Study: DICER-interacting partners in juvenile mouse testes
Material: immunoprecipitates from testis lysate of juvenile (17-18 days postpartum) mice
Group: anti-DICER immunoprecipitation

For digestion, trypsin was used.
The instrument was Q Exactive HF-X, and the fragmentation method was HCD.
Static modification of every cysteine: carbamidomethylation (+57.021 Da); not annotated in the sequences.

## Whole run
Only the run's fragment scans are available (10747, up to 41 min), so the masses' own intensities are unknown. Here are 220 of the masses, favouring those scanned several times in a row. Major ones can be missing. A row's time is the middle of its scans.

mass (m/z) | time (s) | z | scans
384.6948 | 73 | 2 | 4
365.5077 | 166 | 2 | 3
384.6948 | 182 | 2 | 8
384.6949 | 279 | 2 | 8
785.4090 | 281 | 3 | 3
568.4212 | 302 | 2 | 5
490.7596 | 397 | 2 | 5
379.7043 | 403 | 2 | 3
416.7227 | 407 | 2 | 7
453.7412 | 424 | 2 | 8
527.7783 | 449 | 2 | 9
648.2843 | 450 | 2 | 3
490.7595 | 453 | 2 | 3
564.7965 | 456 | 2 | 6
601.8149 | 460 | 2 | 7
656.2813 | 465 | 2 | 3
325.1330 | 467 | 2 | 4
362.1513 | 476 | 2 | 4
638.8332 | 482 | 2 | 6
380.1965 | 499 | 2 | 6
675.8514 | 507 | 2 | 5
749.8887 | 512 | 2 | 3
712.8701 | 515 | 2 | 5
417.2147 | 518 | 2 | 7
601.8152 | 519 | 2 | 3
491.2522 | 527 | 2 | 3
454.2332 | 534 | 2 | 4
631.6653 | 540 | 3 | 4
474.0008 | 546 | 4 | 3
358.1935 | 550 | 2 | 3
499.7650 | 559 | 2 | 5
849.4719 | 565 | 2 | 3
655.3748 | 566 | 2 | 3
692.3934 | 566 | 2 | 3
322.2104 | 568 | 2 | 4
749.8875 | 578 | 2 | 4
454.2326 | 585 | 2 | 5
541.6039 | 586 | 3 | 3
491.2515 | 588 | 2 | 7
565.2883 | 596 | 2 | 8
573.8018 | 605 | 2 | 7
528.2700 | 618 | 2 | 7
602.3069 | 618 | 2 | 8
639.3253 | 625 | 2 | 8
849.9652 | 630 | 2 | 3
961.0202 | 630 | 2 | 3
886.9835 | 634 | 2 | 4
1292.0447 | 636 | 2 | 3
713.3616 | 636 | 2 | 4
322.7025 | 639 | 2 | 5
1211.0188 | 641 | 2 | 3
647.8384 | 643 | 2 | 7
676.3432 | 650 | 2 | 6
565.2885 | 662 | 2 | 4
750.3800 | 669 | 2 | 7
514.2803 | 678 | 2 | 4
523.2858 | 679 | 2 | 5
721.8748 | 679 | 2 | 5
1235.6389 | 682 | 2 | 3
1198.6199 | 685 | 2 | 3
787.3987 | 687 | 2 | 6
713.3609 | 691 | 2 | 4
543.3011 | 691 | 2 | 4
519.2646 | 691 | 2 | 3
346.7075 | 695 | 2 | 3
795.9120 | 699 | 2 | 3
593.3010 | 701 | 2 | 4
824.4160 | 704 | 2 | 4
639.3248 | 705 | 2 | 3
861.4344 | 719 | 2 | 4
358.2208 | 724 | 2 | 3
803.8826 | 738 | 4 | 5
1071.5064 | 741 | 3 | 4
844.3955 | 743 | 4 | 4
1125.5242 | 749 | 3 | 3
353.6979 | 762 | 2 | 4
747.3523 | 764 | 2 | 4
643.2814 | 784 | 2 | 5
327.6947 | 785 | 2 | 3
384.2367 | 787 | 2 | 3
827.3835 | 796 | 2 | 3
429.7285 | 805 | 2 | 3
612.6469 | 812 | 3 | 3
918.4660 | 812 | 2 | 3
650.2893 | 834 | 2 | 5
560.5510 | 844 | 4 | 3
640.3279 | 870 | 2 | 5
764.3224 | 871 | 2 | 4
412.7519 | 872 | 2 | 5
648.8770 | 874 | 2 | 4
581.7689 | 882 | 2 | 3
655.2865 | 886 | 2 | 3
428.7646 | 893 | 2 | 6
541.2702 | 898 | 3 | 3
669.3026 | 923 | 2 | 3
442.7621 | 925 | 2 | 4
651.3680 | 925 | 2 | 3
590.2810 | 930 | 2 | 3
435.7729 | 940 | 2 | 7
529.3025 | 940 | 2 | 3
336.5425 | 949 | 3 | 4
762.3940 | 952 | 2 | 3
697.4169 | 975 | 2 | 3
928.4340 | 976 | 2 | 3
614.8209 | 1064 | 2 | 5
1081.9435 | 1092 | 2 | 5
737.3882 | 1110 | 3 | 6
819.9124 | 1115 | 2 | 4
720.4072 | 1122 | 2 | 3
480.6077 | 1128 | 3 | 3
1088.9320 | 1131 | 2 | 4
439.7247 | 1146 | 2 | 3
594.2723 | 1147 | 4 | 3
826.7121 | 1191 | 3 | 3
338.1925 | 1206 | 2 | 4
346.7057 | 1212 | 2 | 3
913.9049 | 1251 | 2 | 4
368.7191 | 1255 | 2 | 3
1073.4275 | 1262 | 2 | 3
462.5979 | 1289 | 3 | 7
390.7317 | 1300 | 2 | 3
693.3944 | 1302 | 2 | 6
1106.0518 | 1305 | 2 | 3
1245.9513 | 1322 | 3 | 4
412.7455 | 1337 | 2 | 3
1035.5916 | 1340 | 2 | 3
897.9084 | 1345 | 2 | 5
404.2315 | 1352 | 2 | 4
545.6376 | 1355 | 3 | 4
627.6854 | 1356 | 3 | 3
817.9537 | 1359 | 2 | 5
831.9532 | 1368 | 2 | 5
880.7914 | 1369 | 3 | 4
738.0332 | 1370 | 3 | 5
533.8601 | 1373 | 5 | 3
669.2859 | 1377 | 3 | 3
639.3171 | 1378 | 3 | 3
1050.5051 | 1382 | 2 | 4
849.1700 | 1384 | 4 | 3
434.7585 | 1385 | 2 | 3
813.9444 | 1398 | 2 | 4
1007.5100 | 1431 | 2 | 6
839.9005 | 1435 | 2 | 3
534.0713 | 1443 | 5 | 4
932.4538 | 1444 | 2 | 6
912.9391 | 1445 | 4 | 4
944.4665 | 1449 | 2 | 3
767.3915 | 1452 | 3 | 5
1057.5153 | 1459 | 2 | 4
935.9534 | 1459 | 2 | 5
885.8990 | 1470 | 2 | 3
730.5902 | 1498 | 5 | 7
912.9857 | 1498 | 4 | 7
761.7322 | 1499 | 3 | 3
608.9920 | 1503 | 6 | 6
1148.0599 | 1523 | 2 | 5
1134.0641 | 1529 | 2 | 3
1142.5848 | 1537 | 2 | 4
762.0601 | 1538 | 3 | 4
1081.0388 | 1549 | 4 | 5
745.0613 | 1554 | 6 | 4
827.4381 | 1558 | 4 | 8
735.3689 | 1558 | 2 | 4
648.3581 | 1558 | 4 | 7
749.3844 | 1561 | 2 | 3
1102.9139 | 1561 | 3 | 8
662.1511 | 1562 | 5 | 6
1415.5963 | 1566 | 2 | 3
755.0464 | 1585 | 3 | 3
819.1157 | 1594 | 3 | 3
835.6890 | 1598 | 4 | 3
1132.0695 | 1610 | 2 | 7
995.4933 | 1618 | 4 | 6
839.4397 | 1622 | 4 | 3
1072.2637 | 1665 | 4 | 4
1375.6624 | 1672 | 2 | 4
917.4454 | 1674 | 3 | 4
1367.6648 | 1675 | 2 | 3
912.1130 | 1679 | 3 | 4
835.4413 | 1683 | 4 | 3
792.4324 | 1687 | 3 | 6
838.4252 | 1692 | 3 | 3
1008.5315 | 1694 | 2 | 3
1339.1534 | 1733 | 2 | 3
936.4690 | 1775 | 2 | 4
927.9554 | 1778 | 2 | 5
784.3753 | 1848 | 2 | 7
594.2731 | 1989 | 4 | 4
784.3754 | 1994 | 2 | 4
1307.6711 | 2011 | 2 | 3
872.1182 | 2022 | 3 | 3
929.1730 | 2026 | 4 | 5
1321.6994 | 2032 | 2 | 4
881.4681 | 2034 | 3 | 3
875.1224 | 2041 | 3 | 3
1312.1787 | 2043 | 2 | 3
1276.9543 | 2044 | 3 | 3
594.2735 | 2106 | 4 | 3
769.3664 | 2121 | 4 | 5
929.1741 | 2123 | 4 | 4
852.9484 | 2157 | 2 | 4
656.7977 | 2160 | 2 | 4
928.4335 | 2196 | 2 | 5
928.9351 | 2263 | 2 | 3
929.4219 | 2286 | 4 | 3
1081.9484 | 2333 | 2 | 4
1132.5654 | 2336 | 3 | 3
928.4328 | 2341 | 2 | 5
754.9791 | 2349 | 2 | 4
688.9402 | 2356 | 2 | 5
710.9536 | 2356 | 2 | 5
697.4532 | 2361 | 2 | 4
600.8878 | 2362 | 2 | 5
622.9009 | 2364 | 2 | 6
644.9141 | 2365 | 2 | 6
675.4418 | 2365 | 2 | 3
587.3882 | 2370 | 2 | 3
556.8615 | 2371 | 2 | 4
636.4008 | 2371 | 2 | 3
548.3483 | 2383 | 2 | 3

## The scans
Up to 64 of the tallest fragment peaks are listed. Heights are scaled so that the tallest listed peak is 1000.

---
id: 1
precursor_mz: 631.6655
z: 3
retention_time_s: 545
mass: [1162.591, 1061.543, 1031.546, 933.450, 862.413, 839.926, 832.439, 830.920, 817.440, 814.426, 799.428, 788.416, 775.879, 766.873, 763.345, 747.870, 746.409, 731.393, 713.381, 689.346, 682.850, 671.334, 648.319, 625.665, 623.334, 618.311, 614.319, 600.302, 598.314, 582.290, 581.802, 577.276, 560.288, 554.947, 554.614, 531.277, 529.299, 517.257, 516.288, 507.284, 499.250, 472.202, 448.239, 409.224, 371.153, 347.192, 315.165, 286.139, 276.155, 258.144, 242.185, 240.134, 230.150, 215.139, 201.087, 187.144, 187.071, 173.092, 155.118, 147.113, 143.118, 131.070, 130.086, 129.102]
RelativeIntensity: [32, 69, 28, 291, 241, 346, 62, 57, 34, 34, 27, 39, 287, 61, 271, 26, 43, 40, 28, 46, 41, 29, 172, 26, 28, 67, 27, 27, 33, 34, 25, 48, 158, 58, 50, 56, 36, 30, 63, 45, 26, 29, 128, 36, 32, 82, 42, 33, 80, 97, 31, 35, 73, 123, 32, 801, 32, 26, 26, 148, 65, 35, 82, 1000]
Top candidate: TLKGETTTKAVDAETAEK, secure
Explained peaks:
129.102,y1-H2O
130.086,y1-NH3
147.113,y1
173.092,int. TA
187.071,int. GE
187.144,a2
201.087,int. AE
215.139,b2
230.150,int. TK
242.185,int. LK
258.144,y2-H2O
276.155,y2
286.139,int. AVD
315.165,int. KGE
347.192,y3
448.239,y4
507.284,b10-H2O 2+
516.288,b10 2+
529.299,b5
531.277,y10 2+
560.288,y16 3+
577.276,y5
581.802,y11 2+
623.334,b12 2+
625.665,p-H2O 3+
648.319,y6
682.850,y13 2+
713.381,b7-H2O
731.393,b7
763.345,y7
766.873,y15-H2O 2+
775.879,y15 2+
814.426,b8-H2O
830.920,y16-H2O 2+
832.439,b8
839.926,y16 2+
862.413,y8
933.450,y9
1061.543,y10
1162.591,y11

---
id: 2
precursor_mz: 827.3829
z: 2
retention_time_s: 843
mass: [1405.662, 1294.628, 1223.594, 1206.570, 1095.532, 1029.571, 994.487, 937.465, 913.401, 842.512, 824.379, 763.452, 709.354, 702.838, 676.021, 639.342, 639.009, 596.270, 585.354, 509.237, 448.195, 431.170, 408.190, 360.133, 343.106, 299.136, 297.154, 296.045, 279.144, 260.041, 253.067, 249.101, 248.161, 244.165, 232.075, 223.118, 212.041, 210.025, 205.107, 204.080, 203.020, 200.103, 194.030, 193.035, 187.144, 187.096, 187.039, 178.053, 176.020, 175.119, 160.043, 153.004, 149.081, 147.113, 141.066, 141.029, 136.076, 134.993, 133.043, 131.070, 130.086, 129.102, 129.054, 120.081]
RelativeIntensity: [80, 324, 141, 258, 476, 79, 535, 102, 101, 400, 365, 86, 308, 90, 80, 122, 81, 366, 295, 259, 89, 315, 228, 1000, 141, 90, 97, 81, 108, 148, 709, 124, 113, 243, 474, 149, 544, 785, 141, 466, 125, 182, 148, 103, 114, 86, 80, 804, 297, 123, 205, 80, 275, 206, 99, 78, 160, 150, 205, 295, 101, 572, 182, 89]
Top candidate: CAQAQTGIDLSTCTK, secure
Explained peaks:
129.102,y1-H2O
130.086,y1-NH3
133.043,a1
147.113,y1
200.103,int. AQ
204.080,a2
232.075,b2
248.161,y2
343.106,b3-NH3
360.133,b3
408.190,y3
431.170,b4
509.237,y4
596.270,y5
702.838,y13-H2O 2+
709.354,y6
824.379,y7
937.465,y8
994.487,y9
1095.532,y10
1206.570,y11-NH3
1223.594,y11
1294.628,y12
1405.662,y13-NH3

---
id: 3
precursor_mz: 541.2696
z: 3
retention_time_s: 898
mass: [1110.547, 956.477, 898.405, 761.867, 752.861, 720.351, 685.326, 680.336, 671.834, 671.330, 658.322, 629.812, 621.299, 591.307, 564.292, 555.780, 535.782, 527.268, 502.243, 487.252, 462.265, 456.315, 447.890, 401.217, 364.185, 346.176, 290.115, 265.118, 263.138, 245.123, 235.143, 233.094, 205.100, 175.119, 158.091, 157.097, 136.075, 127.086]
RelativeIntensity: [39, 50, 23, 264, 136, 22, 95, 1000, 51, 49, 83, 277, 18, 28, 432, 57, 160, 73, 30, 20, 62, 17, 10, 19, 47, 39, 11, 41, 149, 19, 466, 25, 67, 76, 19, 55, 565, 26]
Top candidate: VYTMGPPREELSSR, secure
Explained peaks:
136.075,Y immonium
158.091,y1-NH3
175.119,y1
205.100,int. TM-CO
233.094,int. TM
235.143,a2
245.123,y2-NH3
263.138,b2
265.118,int. YT
290.115,int. TMG
346.176,b3-H2O
364.185,b3
462.265,y4
487.252,y8 2+
527.268,y9-NH3 2+
535.782,y9 2+
555.780,y10-NH3 2+
564.292,y10 2+
591.307,y5
621.299,y11-NH3 2+
629.812,y11 2+
671.330,y12-H2O 2+
671.834,y12-H2O 2+ iso1
680.336,y12 2+
720.351,y6
752.861,y13-H2O 2+
761.867,y13 2+
956.477,y8-NH3
1110.547,y10-NH3

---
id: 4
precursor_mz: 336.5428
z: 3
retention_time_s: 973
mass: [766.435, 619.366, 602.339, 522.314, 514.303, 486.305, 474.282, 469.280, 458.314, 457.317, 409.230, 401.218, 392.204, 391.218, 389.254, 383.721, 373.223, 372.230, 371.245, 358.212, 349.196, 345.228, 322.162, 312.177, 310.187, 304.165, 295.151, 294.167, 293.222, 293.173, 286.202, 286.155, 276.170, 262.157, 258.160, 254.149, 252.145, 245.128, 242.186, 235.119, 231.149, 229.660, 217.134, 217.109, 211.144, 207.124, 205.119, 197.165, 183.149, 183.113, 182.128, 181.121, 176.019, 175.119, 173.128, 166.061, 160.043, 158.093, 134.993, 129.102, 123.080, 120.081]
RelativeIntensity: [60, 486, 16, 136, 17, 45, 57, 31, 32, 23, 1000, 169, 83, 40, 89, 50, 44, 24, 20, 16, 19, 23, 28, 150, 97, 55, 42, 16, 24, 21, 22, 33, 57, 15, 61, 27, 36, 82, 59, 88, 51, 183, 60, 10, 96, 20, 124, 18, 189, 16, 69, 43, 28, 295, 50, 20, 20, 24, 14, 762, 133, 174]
Top candidate: IKFPLPHR, secure
Explained peaks:
120.081,F immonium
158.093,y1-NH3
175.119,y1
183.149,int. PL-CO
205.119,y3 2+
207.124,int. PH-CO
211.144,int. PL
217.134,int. FP-CO
235.119,int. PH
242.186,b2
245.128,int. FP
276.170,int. KF
294.167,y2-H2O
295.151,y2-NH3
310.187,y5 2+
312.177,y2
358.212,int. FPL
371.245,b3-H2O
372.230,b3-NH3
373.223,int. KFP
383.721,y6 2+
389.254,b3
391.218,y3-H2O
392.204,y3-NH3
409.230,y3
458.314,a4
469.280,b4-NH3
486.305,b4
522.314,y4
602.339,y5-NH3
619.366,y5
766.435,y6

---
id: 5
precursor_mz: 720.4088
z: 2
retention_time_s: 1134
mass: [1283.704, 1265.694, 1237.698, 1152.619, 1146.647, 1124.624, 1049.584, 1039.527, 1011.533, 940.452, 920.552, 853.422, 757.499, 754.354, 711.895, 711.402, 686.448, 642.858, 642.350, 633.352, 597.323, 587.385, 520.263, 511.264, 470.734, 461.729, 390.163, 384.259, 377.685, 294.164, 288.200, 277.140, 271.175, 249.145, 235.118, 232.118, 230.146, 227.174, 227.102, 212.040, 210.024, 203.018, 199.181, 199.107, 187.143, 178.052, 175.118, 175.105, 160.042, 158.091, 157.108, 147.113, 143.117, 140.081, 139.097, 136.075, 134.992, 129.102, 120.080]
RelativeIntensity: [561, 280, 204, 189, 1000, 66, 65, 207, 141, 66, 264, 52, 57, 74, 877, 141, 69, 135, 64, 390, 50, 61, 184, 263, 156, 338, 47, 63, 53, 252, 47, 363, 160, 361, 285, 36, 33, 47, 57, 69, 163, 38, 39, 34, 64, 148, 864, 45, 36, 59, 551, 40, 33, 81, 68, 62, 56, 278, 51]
Top candidate: RHPEYAVSVLLR, secure
Explained peaks:
136.075,Y immonium
157.108,y1-H2O
158.091,y1-NH3
175.118,y1
199.107,int. PE-CO
199.181,int. LL-CO
227.102,int. PE
227.174,int. LL
235.118,int. HP
271.175,y2-NH3
277.140,b2-NH3
288.200,y2
294.164,b2
377.685,b6 2+
384.259,y3-NH3
390.163,int. PEY
461.729,b8-H2O 2+
470.734,b8 2+
511.264,b9-H2O 2+
520.263,b4
587.385,y5
633.352,b11 2+
642.350,y11 2+
686.448,y6
711.402,p-H2O 2+
711.895,p-NH3 2+
754.354,b6
757.499,y7
853.422,b7
920.552,y8
940.452,b8
1011.533,a9
1039.527,b9
1049.584,y9
1146.647,y10
1152.619,b10
1237.698,a11
1265.694,b11
1283.704,y11

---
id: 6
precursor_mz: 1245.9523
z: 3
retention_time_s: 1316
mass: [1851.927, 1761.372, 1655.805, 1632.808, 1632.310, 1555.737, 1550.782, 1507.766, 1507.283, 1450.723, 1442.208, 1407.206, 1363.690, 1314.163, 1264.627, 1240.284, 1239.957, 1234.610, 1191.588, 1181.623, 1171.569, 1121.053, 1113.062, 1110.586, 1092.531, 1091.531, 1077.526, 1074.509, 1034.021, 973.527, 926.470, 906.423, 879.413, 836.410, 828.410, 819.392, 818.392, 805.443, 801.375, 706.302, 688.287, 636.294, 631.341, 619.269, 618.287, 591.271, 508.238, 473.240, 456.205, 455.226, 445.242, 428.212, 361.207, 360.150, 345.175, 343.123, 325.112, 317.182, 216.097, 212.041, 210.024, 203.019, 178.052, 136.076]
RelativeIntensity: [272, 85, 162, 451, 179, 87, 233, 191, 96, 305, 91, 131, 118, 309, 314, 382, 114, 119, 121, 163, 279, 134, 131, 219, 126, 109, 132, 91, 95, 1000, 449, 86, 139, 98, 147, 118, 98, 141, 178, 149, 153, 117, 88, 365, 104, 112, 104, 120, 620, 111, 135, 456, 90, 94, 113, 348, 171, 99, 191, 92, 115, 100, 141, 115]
Top candidate: QSSGLYSLSSVVSVTSSSQPVTCNVAHPATNTKVDK, secure
Explained peaks:
136.076,Y immonium
216.097,b2
343.123,b4-NH3
345.175,int. SSGL
360.150,b4
361.207,y3
445.242,a5
455.226,b5-H2O
456.205,b5-NH3
473.240,b5
618.287,b6-H2O
619.269,b6-NH3
636.294,b6
706.302,b7-NH3
805.443,y7
818.392,b8-H2O
819.392,b8-NH3
828.410,y15 2+
836.410,b8
906.423,b9-NH3
926.470,y17 2+
973.527,y9
1034.021,y19 2+
1077.526,y20 2+
1091.531,b11-H2O
1092.531,b11-NH3
1110.586,y10
1121.053,y21 2+
1171.569,y22 2+
1181.623,y11
1191.588,b12-NH3
1239.957,p-H2O 3+
1240.284,p-NH3 3+
1264.627,y24 2+
1314.163,y25 2+
1363.690,y26 2+
1407.206,y27 2+
1442.208,y28-NH3 2+
1450.723,y28 2+
1507.283,y29 2+
1550.782,y30 2+
1632.310,y31 2+
1632.808,y31 2+ iso1
1655.805,y15
1851.927,y17

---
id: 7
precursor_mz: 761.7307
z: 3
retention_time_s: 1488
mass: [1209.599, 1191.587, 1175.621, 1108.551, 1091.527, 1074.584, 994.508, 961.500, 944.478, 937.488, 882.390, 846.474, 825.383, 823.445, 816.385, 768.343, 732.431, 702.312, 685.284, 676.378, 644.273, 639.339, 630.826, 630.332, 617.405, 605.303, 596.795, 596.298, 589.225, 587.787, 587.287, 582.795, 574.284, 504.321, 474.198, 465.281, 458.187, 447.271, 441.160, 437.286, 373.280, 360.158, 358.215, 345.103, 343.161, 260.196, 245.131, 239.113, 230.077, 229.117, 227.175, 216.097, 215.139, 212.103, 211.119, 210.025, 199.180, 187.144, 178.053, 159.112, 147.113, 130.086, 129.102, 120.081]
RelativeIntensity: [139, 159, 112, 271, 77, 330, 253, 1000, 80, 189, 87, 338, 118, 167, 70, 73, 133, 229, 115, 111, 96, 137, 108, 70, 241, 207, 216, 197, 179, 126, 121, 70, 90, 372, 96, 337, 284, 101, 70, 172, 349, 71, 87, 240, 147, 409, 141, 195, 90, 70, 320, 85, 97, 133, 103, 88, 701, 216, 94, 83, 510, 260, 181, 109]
Top candidate: IITHPNFNGNTLDNDIMLIK, secure
Explained peaks:
120.081,F immonium
129.102,y1-H2O
130.086,y1-NH3
147.113,y1
187.144,y3 2+
199.180,a2
211.119,int. TH-CO
212.103,int. PN
215.139,int. IT
216.097,int. NT
227.175,b2
229.117,int. LD
230.077,int. DN
239.113,int. TH
245.131,int. IM
260.196,y2
343.161,int. LDN
345.103,int. DND
358.215,int. IML
360.158,int. DIM
373.280,y3
437.286,a4
447.271,b4-H2O
458.187,int. LDND
465.281,b4
474.198,int. NDIM
504.321,y4
596.298,b11-H2O 2+
596.795,b11-NH3 2+
605.303,b11 2+
617.405,y5
644.273,int. PNFNGN
676.378,b6
732.431,y6
823.445,b7
825.383,b15-NH3 2+
846.474,y7
937.488,b8
944.478,y8-NH3
961.500,y8
994.508,b9
1074.584,y9
1091.527,b10-NH3
1108.551,b10
1175.621,y10
1191.587,b11-H2O
1209.599,b11

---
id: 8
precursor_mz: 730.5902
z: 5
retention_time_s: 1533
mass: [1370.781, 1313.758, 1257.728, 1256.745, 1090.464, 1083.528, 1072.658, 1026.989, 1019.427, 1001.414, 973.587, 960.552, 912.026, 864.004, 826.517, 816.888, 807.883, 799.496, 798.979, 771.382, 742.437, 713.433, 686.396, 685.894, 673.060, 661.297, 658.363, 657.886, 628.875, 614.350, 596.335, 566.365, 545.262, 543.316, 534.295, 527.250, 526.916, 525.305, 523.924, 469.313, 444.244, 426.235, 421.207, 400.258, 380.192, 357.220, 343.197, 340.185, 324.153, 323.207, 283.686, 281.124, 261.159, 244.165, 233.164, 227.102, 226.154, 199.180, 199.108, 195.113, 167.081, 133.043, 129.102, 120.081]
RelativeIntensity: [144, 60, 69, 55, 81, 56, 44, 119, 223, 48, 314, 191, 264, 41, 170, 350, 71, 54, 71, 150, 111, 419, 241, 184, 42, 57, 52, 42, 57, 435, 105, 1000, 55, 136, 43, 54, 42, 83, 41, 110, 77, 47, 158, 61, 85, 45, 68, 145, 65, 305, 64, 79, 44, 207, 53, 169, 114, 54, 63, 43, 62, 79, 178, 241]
Top candidate: VDKTVAPSTCSKPTCPPPELLGGPSVFIFPPKPK, secure
Explained peaks:
120.081,F immonium
129.102,y1-H2O
133.043,C(cam) immonium
195.113,int. PP
199.108,int. PT
226.154,y2-H2O
227.102,int. PE
233.164,int. FI-CO
244.165,y2
261.159,int. FI
283.686,y5 2+
323.207,int. PPK
324.153,int. PPE
340.185,int. PEL
343.197,b3
357.220,y6 2+
400.258,int. KTVA
421.207,int. PPPE
426.235,b4-H2O
444.244,b4
469.313,y4
525.305,b5-H2O
534.295,int. PPPEL
543.316,b5
566.365,y5
596.335,b6-H2O
614.350,b6
628.875,y11 2+
661.297,int. PSTCSK
673.060,y19 3+
685.894,y13 2+
686.396,y13 2+ iso1
713.433,y6
742.437,y14 2+
798.979,y15 2+
807.883,b15-H2O 2+
816.888,b15 2+
826.517,y7
912.026,y17 2+
960.552,y18 2+
973.587,y8
1026.989,b19 2+
1072.658,y9
1083.528,b20 2+
1256.745,y11
1313.758,y12
1370.781,y13

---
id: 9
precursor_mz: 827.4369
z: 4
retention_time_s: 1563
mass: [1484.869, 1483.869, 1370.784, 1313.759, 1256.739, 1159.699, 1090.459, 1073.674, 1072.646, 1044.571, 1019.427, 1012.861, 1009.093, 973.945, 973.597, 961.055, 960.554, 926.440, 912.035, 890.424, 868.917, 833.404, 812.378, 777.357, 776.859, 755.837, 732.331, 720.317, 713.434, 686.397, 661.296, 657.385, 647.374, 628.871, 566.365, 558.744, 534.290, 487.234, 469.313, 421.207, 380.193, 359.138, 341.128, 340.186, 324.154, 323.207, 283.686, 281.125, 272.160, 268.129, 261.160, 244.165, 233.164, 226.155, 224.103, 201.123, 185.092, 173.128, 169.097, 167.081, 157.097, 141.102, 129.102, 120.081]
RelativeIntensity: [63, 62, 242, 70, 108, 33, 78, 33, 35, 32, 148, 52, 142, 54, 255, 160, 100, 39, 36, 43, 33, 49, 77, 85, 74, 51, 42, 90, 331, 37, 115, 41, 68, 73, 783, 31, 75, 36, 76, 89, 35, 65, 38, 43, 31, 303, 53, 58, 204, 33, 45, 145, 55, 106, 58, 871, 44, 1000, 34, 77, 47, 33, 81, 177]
Against scan 8, the neutral mass is about 342.20 Da lighter. Recurring here: scan 8's y5 2+, y6, y9, y11, y11 2+, y12, y13 and y18 2+. Moved by the same mass: that scan's b5 to 201.123 (b2 here), b6 to 272.160 (b3 here).
Top candidate: TVAPSTCSKPTCPPPELLGGPSVFIFPPKPK, secure
Explained peaks:
120.081,F immonium
129.102,y1-H2O
141.102,int. AP-CO
157.097,int. PS-CO
167.081,int. PS-H2O
169.097,int. AP
173.128,a2
185.092,int. PS
201.123,b2
226.155,y2-H2O
233.164,int. FI-CO
244.165,y2
261.160,int. FI
272.160,b3
283.686,y5 2+
323.207,int. PPK
324.154,int. PPE
340.186,int. PEL
341.128,int. PTC-H2O
359.138,int. PTC
421.207,int. PPPE
469.313,y4
487.234,int. KPTC
534.290,int. PPPEL
566.365,y5
628.871,y11 2+
647.374,int. PPPELL
657.385,y12 2+
661.296,int. PSTCSK
713.434,y6
960.554,y18 2+
961.055,y18 2+ iso1
1072.646,y9
1256.739,y11
1313.759,y12
1370.784,y13
1483.869,y14
1484.869,y14 iso1

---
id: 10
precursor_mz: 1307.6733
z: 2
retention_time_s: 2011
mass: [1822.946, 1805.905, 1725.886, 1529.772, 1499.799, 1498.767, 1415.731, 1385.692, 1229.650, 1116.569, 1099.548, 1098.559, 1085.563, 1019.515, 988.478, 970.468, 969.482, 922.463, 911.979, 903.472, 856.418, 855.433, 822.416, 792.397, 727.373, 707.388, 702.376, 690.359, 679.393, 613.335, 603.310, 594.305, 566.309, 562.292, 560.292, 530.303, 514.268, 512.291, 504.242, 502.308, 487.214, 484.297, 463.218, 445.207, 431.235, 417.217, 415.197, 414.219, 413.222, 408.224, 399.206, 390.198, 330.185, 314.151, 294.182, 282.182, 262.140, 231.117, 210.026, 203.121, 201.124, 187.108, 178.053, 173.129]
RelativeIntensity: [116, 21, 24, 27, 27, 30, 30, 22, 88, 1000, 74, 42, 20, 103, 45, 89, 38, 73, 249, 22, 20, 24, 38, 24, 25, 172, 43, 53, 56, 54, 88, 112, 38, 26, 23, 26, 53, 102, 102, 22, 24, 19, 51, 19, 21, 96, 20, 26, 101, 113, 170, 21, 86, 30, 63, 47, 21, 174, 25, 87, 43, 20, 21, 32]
Top candidate: MVVSIFDPPVNWLPPGYVVNQDK, secure
Explained peaks:
173.129,int. SI-CO
187.108,int. VS
201.124,int. SI
203.121,a2
231.117,b2
262.140,y2
294.182,int. PPV
330.185,b3
390.198,y3
399.206,b4-H2O
408.224,int. PPVN
415.197,int. PPGY
417.217,b4
463.218,int. SIFD
487.214,y4-NH3
502.308,a5
504.242,y4
512.291,b5-H2O
514.268,int. PPGYV
530.303,b5
594.305,int. PPVNW
603.310,y5
613.335,int. PPGYVV
702.376,y6
707.388,int. PPVNWL
792.397,b7
903.472,y16-NH3 2+
911.979,y16 2+
922.463,y8
969.482,y17 2+
1019.515,y9
1085.563,b10
1098.559,y10-H2O
1116.569,y10
1229.650,y11
1385.692,b12
1415.731,y12
1498.767,b13
1529.772,y13
1725.886,y15
1822.946,y16

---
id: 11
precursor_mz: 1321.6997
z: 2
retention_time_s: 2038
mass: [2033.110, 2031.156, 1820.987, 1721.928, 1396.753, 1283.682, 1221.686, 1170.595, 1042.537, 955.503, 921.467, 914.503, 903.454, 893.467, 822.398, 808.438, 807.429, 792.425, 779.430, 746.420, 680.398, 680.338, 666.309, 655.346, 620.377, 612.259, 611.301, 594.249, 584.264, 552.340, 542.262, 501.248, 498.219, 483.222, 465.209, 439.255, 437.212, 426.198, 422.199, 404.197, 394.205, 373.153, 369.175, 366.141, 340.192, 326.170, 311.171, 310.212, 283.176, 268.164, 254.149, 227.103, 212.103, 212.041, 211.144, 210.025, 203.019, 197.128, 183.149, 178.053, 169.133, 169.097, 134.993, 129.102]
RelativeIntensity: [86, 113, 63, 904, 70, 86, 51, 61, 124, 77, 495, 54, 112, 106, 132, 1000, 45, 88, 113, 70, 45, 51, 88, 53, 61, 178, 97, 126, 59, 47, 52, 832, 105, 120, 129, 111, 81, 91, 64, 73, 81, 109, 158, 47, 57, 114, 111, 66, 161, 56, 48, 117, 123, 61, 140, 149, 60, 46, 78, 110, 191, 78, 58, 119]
Top candidate: GGPVGDEPLVPEVILQSFPPLPPCK, secure
Explained peaks:
129.102,y1-H2O
169.133,int. PV-CO
183.149,int. PL-CO
197.128,int. PV
211.144,int. PL
212.103,b3
227.103,int. EP
254.149,int. GPV
283.176,a4
310.212,int. PLV
311.171,b4
326.170,int. VPE
369.175,int. PVGD
404.197,y3
439.255,int. EPLV
465.209,b6-H2O
483.222,b6
498.219,int. PVGDE
501.248,y4
552.340,int. PEVIL
584.264,a7
594.249,b7-H2O
612.259,b7
680.398,int. PEVILQ
808.438,y7
822.398,b9
893.467,a10
903.454,b10-H2O
921.467,b10
955.503,y8
1042.537,y9
1170.595,y10
1283.682,y11
1396.753,y12
1721.928,y15
1820.987,y16

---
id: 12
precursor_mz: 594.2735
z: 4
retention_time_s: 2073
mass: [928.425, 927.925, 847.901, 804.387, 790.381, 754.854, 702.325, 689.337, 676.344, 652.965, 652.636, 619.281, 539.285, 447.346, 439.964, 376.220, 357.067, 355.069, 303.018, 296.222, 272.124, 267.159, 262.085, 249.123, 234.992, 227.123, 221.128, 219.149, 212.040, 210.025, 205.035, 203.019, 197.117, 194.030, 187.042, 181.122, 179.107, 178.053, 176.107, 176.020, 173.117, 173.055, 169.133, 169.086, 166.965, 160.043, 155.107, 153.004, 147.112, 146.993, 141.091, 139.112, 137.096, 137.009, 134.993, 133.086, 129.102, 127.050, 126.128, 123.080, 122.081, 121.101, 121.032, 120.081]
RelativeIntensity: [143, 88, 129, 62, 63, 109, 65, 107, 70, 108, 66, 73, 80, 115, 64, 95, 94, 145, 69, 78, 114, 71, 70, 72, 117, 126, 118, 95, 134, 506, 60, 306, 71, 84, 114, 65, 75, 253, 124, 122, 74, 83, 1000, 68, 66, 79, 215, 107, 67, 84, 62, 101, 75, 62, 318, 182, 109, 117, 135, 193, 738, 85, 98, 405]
Top candidate: GDVFTCSVMHEALHNHYTQK, secure
Explained peaks:
120.081,F immonium
129.102,y1-H2O
147.112,y1
173.055,b2
272.124,b3
376.220,y3
539.285,y4
652.636,y16 3+
652.965,y16 3+ iso1
676.344,y5
689.337,y11 2+
754.854,y12 2+
790.381,y6
804.387,y13 2+
847.901,y14 2+
927.925,y15 2+
928.425,y15 2+ iso1

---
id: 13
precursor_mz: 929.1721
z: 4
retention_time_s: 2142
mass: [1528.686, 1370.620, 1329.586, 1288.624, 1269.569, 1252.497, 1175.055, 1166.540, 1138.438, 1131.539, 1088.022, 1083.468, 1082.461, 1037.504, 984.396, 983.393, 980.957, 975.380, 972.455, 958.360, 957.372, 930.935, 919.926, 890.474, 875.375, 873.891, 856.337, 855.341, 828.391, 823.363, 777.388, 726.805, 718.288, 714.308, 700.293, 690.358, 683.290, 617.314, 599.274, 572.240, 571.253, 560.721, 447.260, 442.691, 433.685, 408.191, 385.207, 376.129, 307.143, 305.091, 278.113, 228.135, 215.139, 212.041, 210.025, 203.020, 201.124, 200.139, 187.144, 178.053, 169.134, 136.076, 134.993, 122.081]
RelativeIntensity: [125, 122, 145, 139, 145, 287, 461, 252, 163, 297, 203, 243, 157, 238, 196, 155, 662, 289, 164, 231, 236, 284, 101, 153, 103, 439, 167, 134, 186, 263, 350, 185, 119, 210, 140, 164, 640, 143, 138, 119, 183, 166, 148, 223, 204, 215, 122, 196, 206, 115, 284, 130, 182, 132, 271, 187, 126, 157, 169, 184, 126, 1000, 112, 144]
Top candidate: TPQNSADCTYNLSSTLTLTSTQYNSHKEYTCK, secure
Explained peaks:
136.076,Y immonium
187.144,int. TL-CO
200.139,int. NL-CO
201.124,int. LS
215.139,int. TL
228.135,int. NL
278.113,int. YN
307.143,y2
408.191,y3
571.253,y4
599.274,b6
700.293,y5
714.308,b7
823.363,y13 2+
828.391,y6
856.337,b8-H2O
873.891,y14 2+
957.372,b9-H2O
958.360,b9-NH3
972.455,y16-NH3 2+
975.380,b9
980.957,y16 2+
1037.504,y17 2+
1088.022,y18 2+
1131.539,y19 2+
1138.438,b10
1166.540,y9
1175.055,y20 2+
1252.497,b11
1288.624,y22 2+
1329.586,y10

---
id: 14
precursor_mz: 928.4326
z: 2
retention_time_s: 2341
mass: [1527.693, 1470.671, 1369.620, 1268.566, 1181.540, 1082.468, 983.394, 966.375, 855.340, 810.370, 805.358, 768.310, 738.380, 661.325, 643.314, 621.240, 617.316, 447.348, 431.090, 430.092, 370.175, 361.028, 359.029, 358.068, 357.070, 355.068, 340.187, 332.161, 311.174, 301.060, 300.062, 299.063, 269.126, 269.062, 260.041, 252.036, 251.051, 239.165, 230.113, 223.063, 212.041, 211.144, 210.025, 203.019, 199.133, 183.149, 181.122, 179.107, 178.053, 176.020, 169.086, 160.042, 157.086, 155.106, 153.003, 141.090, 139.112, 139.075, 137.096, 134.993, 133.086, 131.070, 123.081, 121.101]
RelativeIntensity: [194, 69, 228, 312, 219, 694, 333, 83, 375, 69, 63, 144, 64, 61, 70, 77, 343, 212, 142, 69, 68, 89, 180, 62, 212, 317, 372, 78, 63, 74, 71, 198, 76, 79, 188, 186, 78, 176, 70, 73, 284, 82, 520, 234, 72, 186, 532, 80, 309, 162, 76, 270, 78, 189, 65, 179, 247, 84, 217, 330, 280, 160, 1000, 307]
Top candidate: VTQGTTSVVQSFNRGDC, secure
Explained peaks:
311.174,b3-H2O
621.240,y5
768.310,y6
855.340,y7
966.375,y8-NH3
983.394,y8
1082.468,y9
1181.540,y10
1268.566,y11
1369.620,y12
1470.671,y13
1527.693,y14

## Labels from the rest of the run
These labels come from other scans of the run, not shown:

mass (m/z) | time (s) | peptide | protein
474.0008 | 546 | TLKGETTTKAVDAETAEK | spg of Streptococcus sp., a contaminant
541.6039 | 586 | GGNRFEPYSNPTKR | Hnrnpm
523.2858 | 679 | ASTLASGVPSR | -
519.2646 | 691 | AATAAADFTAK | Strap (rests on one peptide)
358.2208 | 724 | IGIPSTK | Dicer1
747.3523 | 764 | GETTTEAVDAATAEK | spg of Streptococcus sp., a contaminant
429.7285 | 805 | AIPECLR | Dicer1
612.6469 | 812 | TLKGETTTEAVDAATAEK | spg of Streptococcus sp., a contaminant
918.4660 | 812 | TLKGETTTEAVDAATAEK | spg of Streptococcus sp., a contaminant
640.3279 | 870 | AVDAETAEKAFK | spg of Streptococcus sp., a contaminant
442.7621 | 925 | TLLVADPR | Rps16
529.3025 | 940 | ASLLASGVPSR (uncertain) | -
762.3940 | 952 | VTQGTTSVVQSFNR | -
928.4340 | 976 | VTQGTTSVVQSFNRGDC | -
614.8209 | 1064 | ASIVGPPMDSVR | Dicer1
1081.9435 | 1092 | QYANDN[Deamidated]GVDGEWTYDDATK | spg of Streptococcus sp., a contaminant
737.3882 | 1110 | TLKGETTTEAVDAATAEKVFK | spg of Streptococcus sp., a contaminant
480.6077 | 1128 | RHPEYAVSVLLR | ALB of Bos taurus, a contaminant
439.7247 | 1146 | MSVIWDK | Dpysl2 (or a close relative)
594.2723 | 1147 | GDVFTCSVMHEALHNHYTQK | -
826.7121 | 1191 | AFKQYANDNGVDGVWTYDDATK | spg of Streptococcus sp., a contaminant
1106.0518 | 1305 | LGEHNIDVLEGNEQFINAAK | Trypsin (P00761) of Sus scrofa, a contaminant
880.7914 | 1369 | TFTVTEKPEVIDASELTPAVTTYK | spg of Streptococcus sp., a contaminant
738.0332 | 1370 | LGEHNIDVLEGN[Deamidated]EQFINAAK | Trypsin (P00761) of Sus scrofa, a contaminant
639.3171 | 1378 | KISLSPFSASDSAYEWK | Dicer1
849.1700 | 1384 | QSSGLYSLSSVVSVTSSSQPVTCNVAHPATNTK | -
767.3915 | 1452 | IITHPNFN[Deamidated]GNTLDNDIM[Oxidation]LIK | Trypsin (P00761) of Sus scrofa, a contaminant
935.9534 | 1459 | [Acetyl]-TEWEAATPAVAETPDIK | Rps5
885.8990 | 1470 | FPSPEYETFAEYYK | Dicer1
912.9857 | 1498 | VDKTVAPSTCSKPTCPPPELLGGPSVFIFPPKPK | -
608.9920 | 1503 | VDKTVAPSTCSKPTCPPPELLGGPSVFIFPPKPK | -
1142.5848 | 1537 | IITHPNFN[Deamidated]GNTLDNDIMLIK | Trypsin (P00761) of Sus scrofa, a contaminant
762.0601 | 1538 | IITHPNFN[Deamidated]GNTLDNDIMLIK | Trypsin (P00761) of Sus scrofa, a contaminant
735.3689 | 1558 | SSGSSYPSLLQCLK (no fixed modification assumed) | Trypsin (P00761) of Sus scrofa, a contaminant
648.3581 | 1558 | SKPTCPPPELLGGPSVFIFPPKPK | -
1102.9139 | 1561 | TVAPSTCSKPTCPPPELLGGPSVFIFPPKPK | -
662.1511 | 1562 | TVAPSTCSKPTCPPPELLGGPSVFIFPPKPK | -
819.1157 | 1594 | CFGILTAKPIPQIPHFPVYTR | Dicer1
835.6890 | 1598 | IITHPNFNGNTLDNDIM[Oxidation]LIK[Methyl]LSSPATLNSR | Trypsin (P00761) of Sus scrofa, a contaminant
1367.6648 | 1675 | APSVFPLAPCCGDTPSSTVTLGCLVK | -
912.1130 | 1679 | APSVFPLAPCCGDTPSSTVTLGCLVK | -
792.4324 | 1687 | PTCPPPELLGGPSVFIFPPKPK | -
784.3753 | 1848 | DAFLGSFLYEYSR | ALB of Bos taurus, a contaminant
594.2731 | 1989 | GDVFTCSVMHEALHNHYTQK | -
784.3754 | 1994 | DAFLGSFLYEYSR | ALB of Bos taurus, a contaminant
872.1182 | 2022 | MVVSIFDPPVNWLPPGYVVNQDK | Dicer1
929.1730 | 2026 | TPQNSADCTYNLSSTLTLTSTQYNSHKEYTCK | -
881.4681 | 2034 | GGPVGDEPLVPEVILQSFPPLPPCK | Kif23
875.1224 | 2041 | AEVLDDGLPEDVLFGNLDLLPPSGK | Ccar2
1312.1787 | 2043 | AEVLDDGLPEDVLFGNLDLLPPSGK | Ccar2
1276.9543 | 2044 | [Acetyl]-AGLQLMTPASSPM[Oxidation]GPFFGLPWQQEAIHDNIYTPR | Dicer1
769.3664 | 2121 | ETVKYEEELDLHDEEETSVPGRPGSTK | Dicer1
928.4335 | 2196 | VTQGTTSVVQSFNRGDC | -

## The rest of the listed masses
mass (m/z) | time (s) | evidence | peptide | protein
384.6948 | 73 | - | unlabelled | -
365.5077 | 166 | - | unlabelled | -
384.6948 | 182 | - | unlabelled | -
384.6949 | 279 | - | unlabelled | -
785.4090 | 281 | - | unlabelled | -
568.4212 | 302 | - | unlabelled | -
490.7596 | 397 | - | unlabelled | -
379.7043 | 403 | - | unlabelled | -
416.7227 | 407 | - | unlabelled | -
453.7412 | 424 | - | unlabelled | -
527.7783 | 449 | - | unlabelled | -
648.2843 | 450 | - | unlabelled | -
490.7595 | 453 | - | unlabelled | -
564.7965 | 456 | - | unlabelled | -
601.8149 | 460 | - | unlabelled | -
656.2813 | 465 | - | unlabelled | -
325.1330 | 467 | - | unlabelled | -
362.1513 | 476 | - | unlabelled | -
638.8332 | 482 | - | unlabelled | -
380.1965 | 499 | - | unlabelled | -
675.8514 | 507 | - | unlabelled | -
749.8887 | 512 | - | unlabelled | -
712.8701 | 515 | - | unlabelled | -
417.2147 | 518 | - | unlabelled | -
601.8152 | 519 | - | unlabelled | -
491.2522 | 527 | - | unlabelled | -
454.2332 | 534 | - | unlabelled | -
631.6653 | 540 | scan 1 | TLKGETTTKAVDAETAEK | spg of Streptococcus sp., a contaminant
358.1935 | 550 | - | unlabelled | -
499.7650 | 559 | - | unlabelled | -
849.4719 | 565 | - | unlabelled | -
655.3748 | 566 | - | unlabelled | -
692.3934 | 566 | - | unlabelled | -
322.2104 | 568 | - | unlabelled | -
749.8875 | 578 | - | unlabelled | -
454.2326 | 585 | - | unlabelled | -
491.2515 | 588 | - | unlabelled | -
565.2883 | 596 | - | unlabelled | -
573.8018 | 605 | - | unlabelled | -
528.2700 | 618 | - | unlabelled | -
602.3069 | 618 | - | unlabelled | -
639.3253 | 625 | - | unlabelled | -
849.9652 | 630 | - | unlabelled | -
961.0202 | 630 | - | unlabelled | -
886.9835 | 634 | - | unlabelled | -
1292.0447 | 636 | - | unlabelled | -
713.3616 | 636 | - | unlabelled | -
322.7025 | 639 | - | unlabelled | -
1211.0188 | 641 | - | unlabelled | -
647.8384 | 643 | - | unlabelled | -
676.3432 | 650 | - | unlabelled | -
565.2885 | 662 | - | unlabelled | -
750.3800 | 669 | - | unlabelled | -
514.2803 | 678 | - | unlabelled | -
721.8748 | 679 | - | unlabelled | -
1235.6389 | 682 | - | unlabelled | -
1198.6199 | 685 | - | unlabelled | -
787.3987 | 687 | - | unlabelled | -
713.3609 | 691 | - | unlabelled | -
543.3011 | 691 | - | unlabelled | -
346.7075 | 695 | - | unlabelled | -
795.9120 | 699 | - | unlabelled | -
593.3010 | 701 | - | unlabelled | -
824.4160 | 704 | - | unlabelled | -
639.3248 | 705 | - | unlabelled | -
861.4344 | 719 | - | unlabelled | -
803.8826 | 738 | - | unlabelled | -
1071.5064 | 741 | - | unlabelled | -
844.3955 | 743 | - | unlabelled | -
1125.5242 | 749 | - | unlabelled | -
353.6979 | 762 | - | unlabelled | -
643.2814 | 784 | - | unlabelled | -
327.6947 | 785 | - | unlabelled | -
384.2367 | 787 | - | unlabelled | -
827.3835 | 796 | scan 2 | CAQAQTGIDLSTCTK | Ccar2
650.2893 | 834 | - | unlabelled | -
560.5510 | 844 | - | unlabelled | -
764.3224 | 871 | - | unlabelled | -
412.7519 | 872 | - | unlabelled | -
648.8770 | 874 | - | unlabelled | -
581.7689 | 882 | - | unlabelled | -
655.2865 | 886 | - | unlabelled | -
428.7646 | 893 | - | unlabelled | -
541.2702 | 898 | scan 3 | VYTMGPPREELSSR | -
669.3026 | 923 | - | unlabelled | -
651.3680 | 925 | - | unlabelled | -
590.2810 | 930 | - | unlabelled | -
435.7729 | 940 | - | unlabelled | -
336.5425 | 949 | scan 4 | IKFPLPHR | Rpl18a
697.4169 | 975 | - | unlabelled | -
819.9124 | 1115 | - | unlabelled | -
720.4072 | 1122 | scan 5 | RHPEYAVSVLLR | ALB of Bos taurus, a contaminant
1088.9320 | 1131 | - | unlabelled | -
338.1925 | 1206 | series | likely an ethoxylated polymer, in a series with steps of C2H4O | -
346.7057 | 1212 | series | likely an ethoxylated polymer, in a series with steps of C2H4O | -
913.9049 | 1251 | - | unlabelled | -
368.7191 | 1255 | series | likely an ethoxylated polymer, in a series with steps of C2H4O | -
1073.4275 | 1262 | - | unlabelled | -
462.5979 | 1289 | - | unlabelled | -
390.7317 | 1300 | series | likely an ethoxylated polymer, in a series with steps of C2H4O | -
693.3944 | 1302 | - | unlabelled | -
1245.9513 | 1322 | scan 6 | QSSGLYSLSSVVSVTSSSQPVTCNVAHPATNTKVDK | -
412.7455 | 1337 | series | likely an ethoxylated polymer, in a series with steps of C2H4O | -
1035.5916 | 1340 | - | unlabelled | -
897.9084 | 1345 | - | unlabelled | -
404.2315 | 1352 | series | likely an ethoxylated polymer, in a series with steps of C2H4O | -
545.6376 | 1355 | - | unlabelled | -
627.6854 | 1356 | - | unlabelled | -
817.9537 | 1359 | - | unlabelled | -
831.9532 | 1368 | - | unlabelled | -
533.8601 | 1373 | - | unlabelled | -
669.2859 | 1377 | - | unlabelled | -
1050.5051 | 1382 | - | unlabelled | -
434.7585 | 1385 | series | likely an ethoxylated polymer, in a series with steps of C2H4O | -
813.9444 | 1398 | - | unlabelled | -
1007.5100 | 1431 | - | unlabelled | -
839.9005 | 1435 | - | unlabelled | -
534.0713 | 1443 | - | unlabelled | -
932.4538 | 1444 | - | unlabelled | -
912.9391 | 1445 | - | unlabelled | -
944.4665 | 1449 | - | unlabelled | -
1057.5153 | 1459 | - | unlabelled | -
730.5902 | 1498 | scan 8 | VDKTVAPSTCSKPTCPPPELLGGPSVFIFPPKPK | -
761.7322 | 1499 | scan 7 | IITHPNFNGNTLDNDIMLIK | Trypsin (P00761) of Sus scrofa, a contaminant
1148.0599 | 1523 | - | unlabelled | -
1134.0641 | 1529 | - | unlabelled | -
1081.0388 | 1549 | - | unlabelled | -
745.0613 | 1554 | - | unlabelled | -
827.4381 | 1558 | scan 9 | TVAPSTCSKPTCPPPELLGGPSVFIFPPKPK | -
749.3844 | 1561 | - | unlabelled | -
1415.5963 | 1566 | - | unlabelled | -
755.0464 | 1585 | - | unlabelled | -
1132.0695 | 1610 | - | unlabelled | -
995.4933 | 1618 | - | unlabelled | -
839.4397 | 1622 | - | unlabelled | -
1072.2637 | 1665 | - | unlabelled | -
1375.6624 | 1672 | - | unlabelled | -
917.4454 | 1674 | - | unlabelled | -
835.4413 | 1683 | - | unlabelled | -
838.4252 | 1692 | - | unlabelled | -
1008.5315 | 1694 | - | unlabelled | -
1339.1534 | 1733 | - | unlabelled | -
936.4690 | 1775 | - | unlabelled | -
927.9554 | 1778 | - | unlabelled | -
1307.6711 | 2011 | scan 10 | MVVSIFDPPVNWLPPGYVVNQDK | Dicer1
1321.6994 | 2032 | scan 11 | GGPVGDEPLVPEVILQSFPPLPPCK | Kif23
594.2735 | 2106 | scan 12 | GDVFTCSVMHEALHNHYTQK | -
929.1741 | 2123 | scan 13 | TPQNSADCTYNLSSTLTLTSTQYNSHKEYTCK | -
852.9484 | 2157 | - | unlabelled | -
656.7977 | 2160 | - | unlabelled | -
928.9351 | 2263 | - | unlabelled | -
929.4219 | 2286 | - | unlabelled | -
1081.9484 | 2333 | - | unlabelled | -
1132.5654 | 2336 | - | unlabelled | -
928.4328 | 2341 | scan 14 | VTQGTTSVVQSFNRGDC | -
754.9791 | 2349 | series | likely an ethoxylated polymer, in a series with steps of C2H4O | -
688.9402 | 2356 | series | likely an ethoxylated polymer, in a series with steps of C2H4O | -
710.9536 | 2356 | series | likely an ethoxylated polymer, in a series with steps of C2H4O | -
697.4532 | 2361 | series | likely an ethoxylated polymer, in a series with steps of C2H4O | -
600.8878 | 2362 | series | likely an ethoxylated polymer, in a series with steps of C2H4O | -
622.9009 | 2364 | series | likely an ethoxylated polymer, in a series with steps of C2H4O | -
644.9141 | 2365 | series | likely an ethoxylated polymer, in a series with steps of C2H4O | -
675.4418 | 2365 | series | likely an ethoxylated polymer, in a series with steps of C2H4O | -
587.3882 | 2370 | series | likely an ethoxylated polymer, in a series with steps of C2H4O | -
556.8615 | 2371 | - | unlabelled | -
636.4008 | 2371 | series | likely an ethoxylated polymer, in a series with steps of C2H4O | -
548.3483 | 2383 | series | likely an ethoxylated polymer, in a series with steps of C2H4O | -

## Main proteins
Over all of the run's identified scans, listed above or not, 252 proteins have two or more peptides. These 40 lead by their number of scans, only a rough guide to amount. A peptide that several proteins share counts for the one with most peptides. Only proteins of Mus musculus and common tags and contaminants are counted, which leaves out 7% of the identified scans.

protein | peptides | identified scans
Endoribonuclease Dicer (Dicer1, Q8R418) | 149 | 342
Albumin (ALB, P02769, Bos taurus), a common contaminant | 85 | 244
Trypsin (P00761, Sus scrofa), a common contaminant | 16 | 196
Immunoglobulin G-binding protein G (spg, P06654, Streptococcus sp.), a common contaminant | 39 | 156
Tripeptidyl-peptidase 2 (Tpp2, Q64514) | 56 | 95
Dihydropyrimidinase-related protein 2 (Dpysl2, O08553) | 34 | 79
Nephrocystin-3 (Nphp3, Q7TNH6) | 51 | 70
RISC-loading complex subunit TARBP2 (Tarbp2, P97473) | 26 | 56
Large ribosomal subunit protein uL4 (Rpl4, Q9D8E6) | 34 | 53
Serine/threonine-protein kinase TBK1 (Tbk1, Q9WUN2) | 35 | 49
Cell cycle and apoptosis regulator protein 2 (Ccar2, Q8VDP4) | 30 | 47
Kinesin-like protein KIF23 (Kif23, E9Q5G3) | 31 | 45
5-azacytidine-induced protein 2 (Azi2, Q9QYP6) | 31 | 45
60 kDa heat shock protein, mitochondrial (Hspd1, P63038) | 24 | 44
Progranulin (Grn, P28798) | 22 | 39
Large ribosomal subunit protein uL3 (Rpl3, P27659) | 26 | 37
Small ribosomal subunit protein eS4 (Rps4x, P62702) | 23 | 37
Tubulin beta-4B chain (Tubb4b, P68372) | 18 | 33
Small ribosomal subunit protein eS1 (Rps3a, P97351) | 23 | 32
Heat shock cognate 71 kDa protein (Hspa8, P63017) | 21 | 32
Large ribosomal subunit protein uL30 (Rpl7, P14148) | 21 | 32
Large ribosomal subunit protein eL8 (Rpl7a, P12970) | 20 | 32
Piwi-like protein 1 (Piwil1, Q9JMB7) | 25 | 31
Polyadenylate-binding protein 1 (Pabpc1, P29341) | 22 | 31
Brefeldin A-inhibited guanine nucleotide-exchange protein 2 (Arfgef2, A2A5R2) | 25 | 29
Rac GTPase-activating protein 1 (Racgap1, Q9WVM1) | 18 | 29
Homocysteine-responsive endoplasmic reticulum-resident ubiquitin-like domain member 1 protein (Herpud1, Q9JJK5) | 16 | 29
Large ribosomal subunit protein uL18 (Rpl5, P47962) | 21 | 28
Large ribosomal subunit protein eL6 (Rpl6, P47911) | 19 | 27
Small ribosomal subunit protein eS8 (Rps8, P62242) | 17 | 27
Large ribosomal subunit protein eL20 (Rpl18a, P62717) | 17 | 27
Tubulin alpha-1A chain (Tuba1a, P68369) (or a close relative) | 18 | 26
Actin, cytoplasmic 2 (Actg1, P63260) | 14 | 24
Splicing factor, proline- and glutamine-rich (Sfpq, Q8VIJ6) | 18 | 23
Ig gamma-1 chain C region, membrane-bound form (Ighg1, P01869) | 10 | 23
E3 ubiquitin-protein ligase TRIM33 (Trim33, Q99PP7) | 18 | 21
Heterogeneous nuclear ribonucleoprotein M (Hnrnpm, Q9D0E1) | 18 | 21
Large ribosomal subunit protein uL24 (Rpl26, P61255) | 17 | 21
Small ribosomal subunit protein uS5 (Rps2, P25444) | 14 | 21
Large ribosomal subunit protein eL14 (Rpl14, Q9CR57) | 12 | 21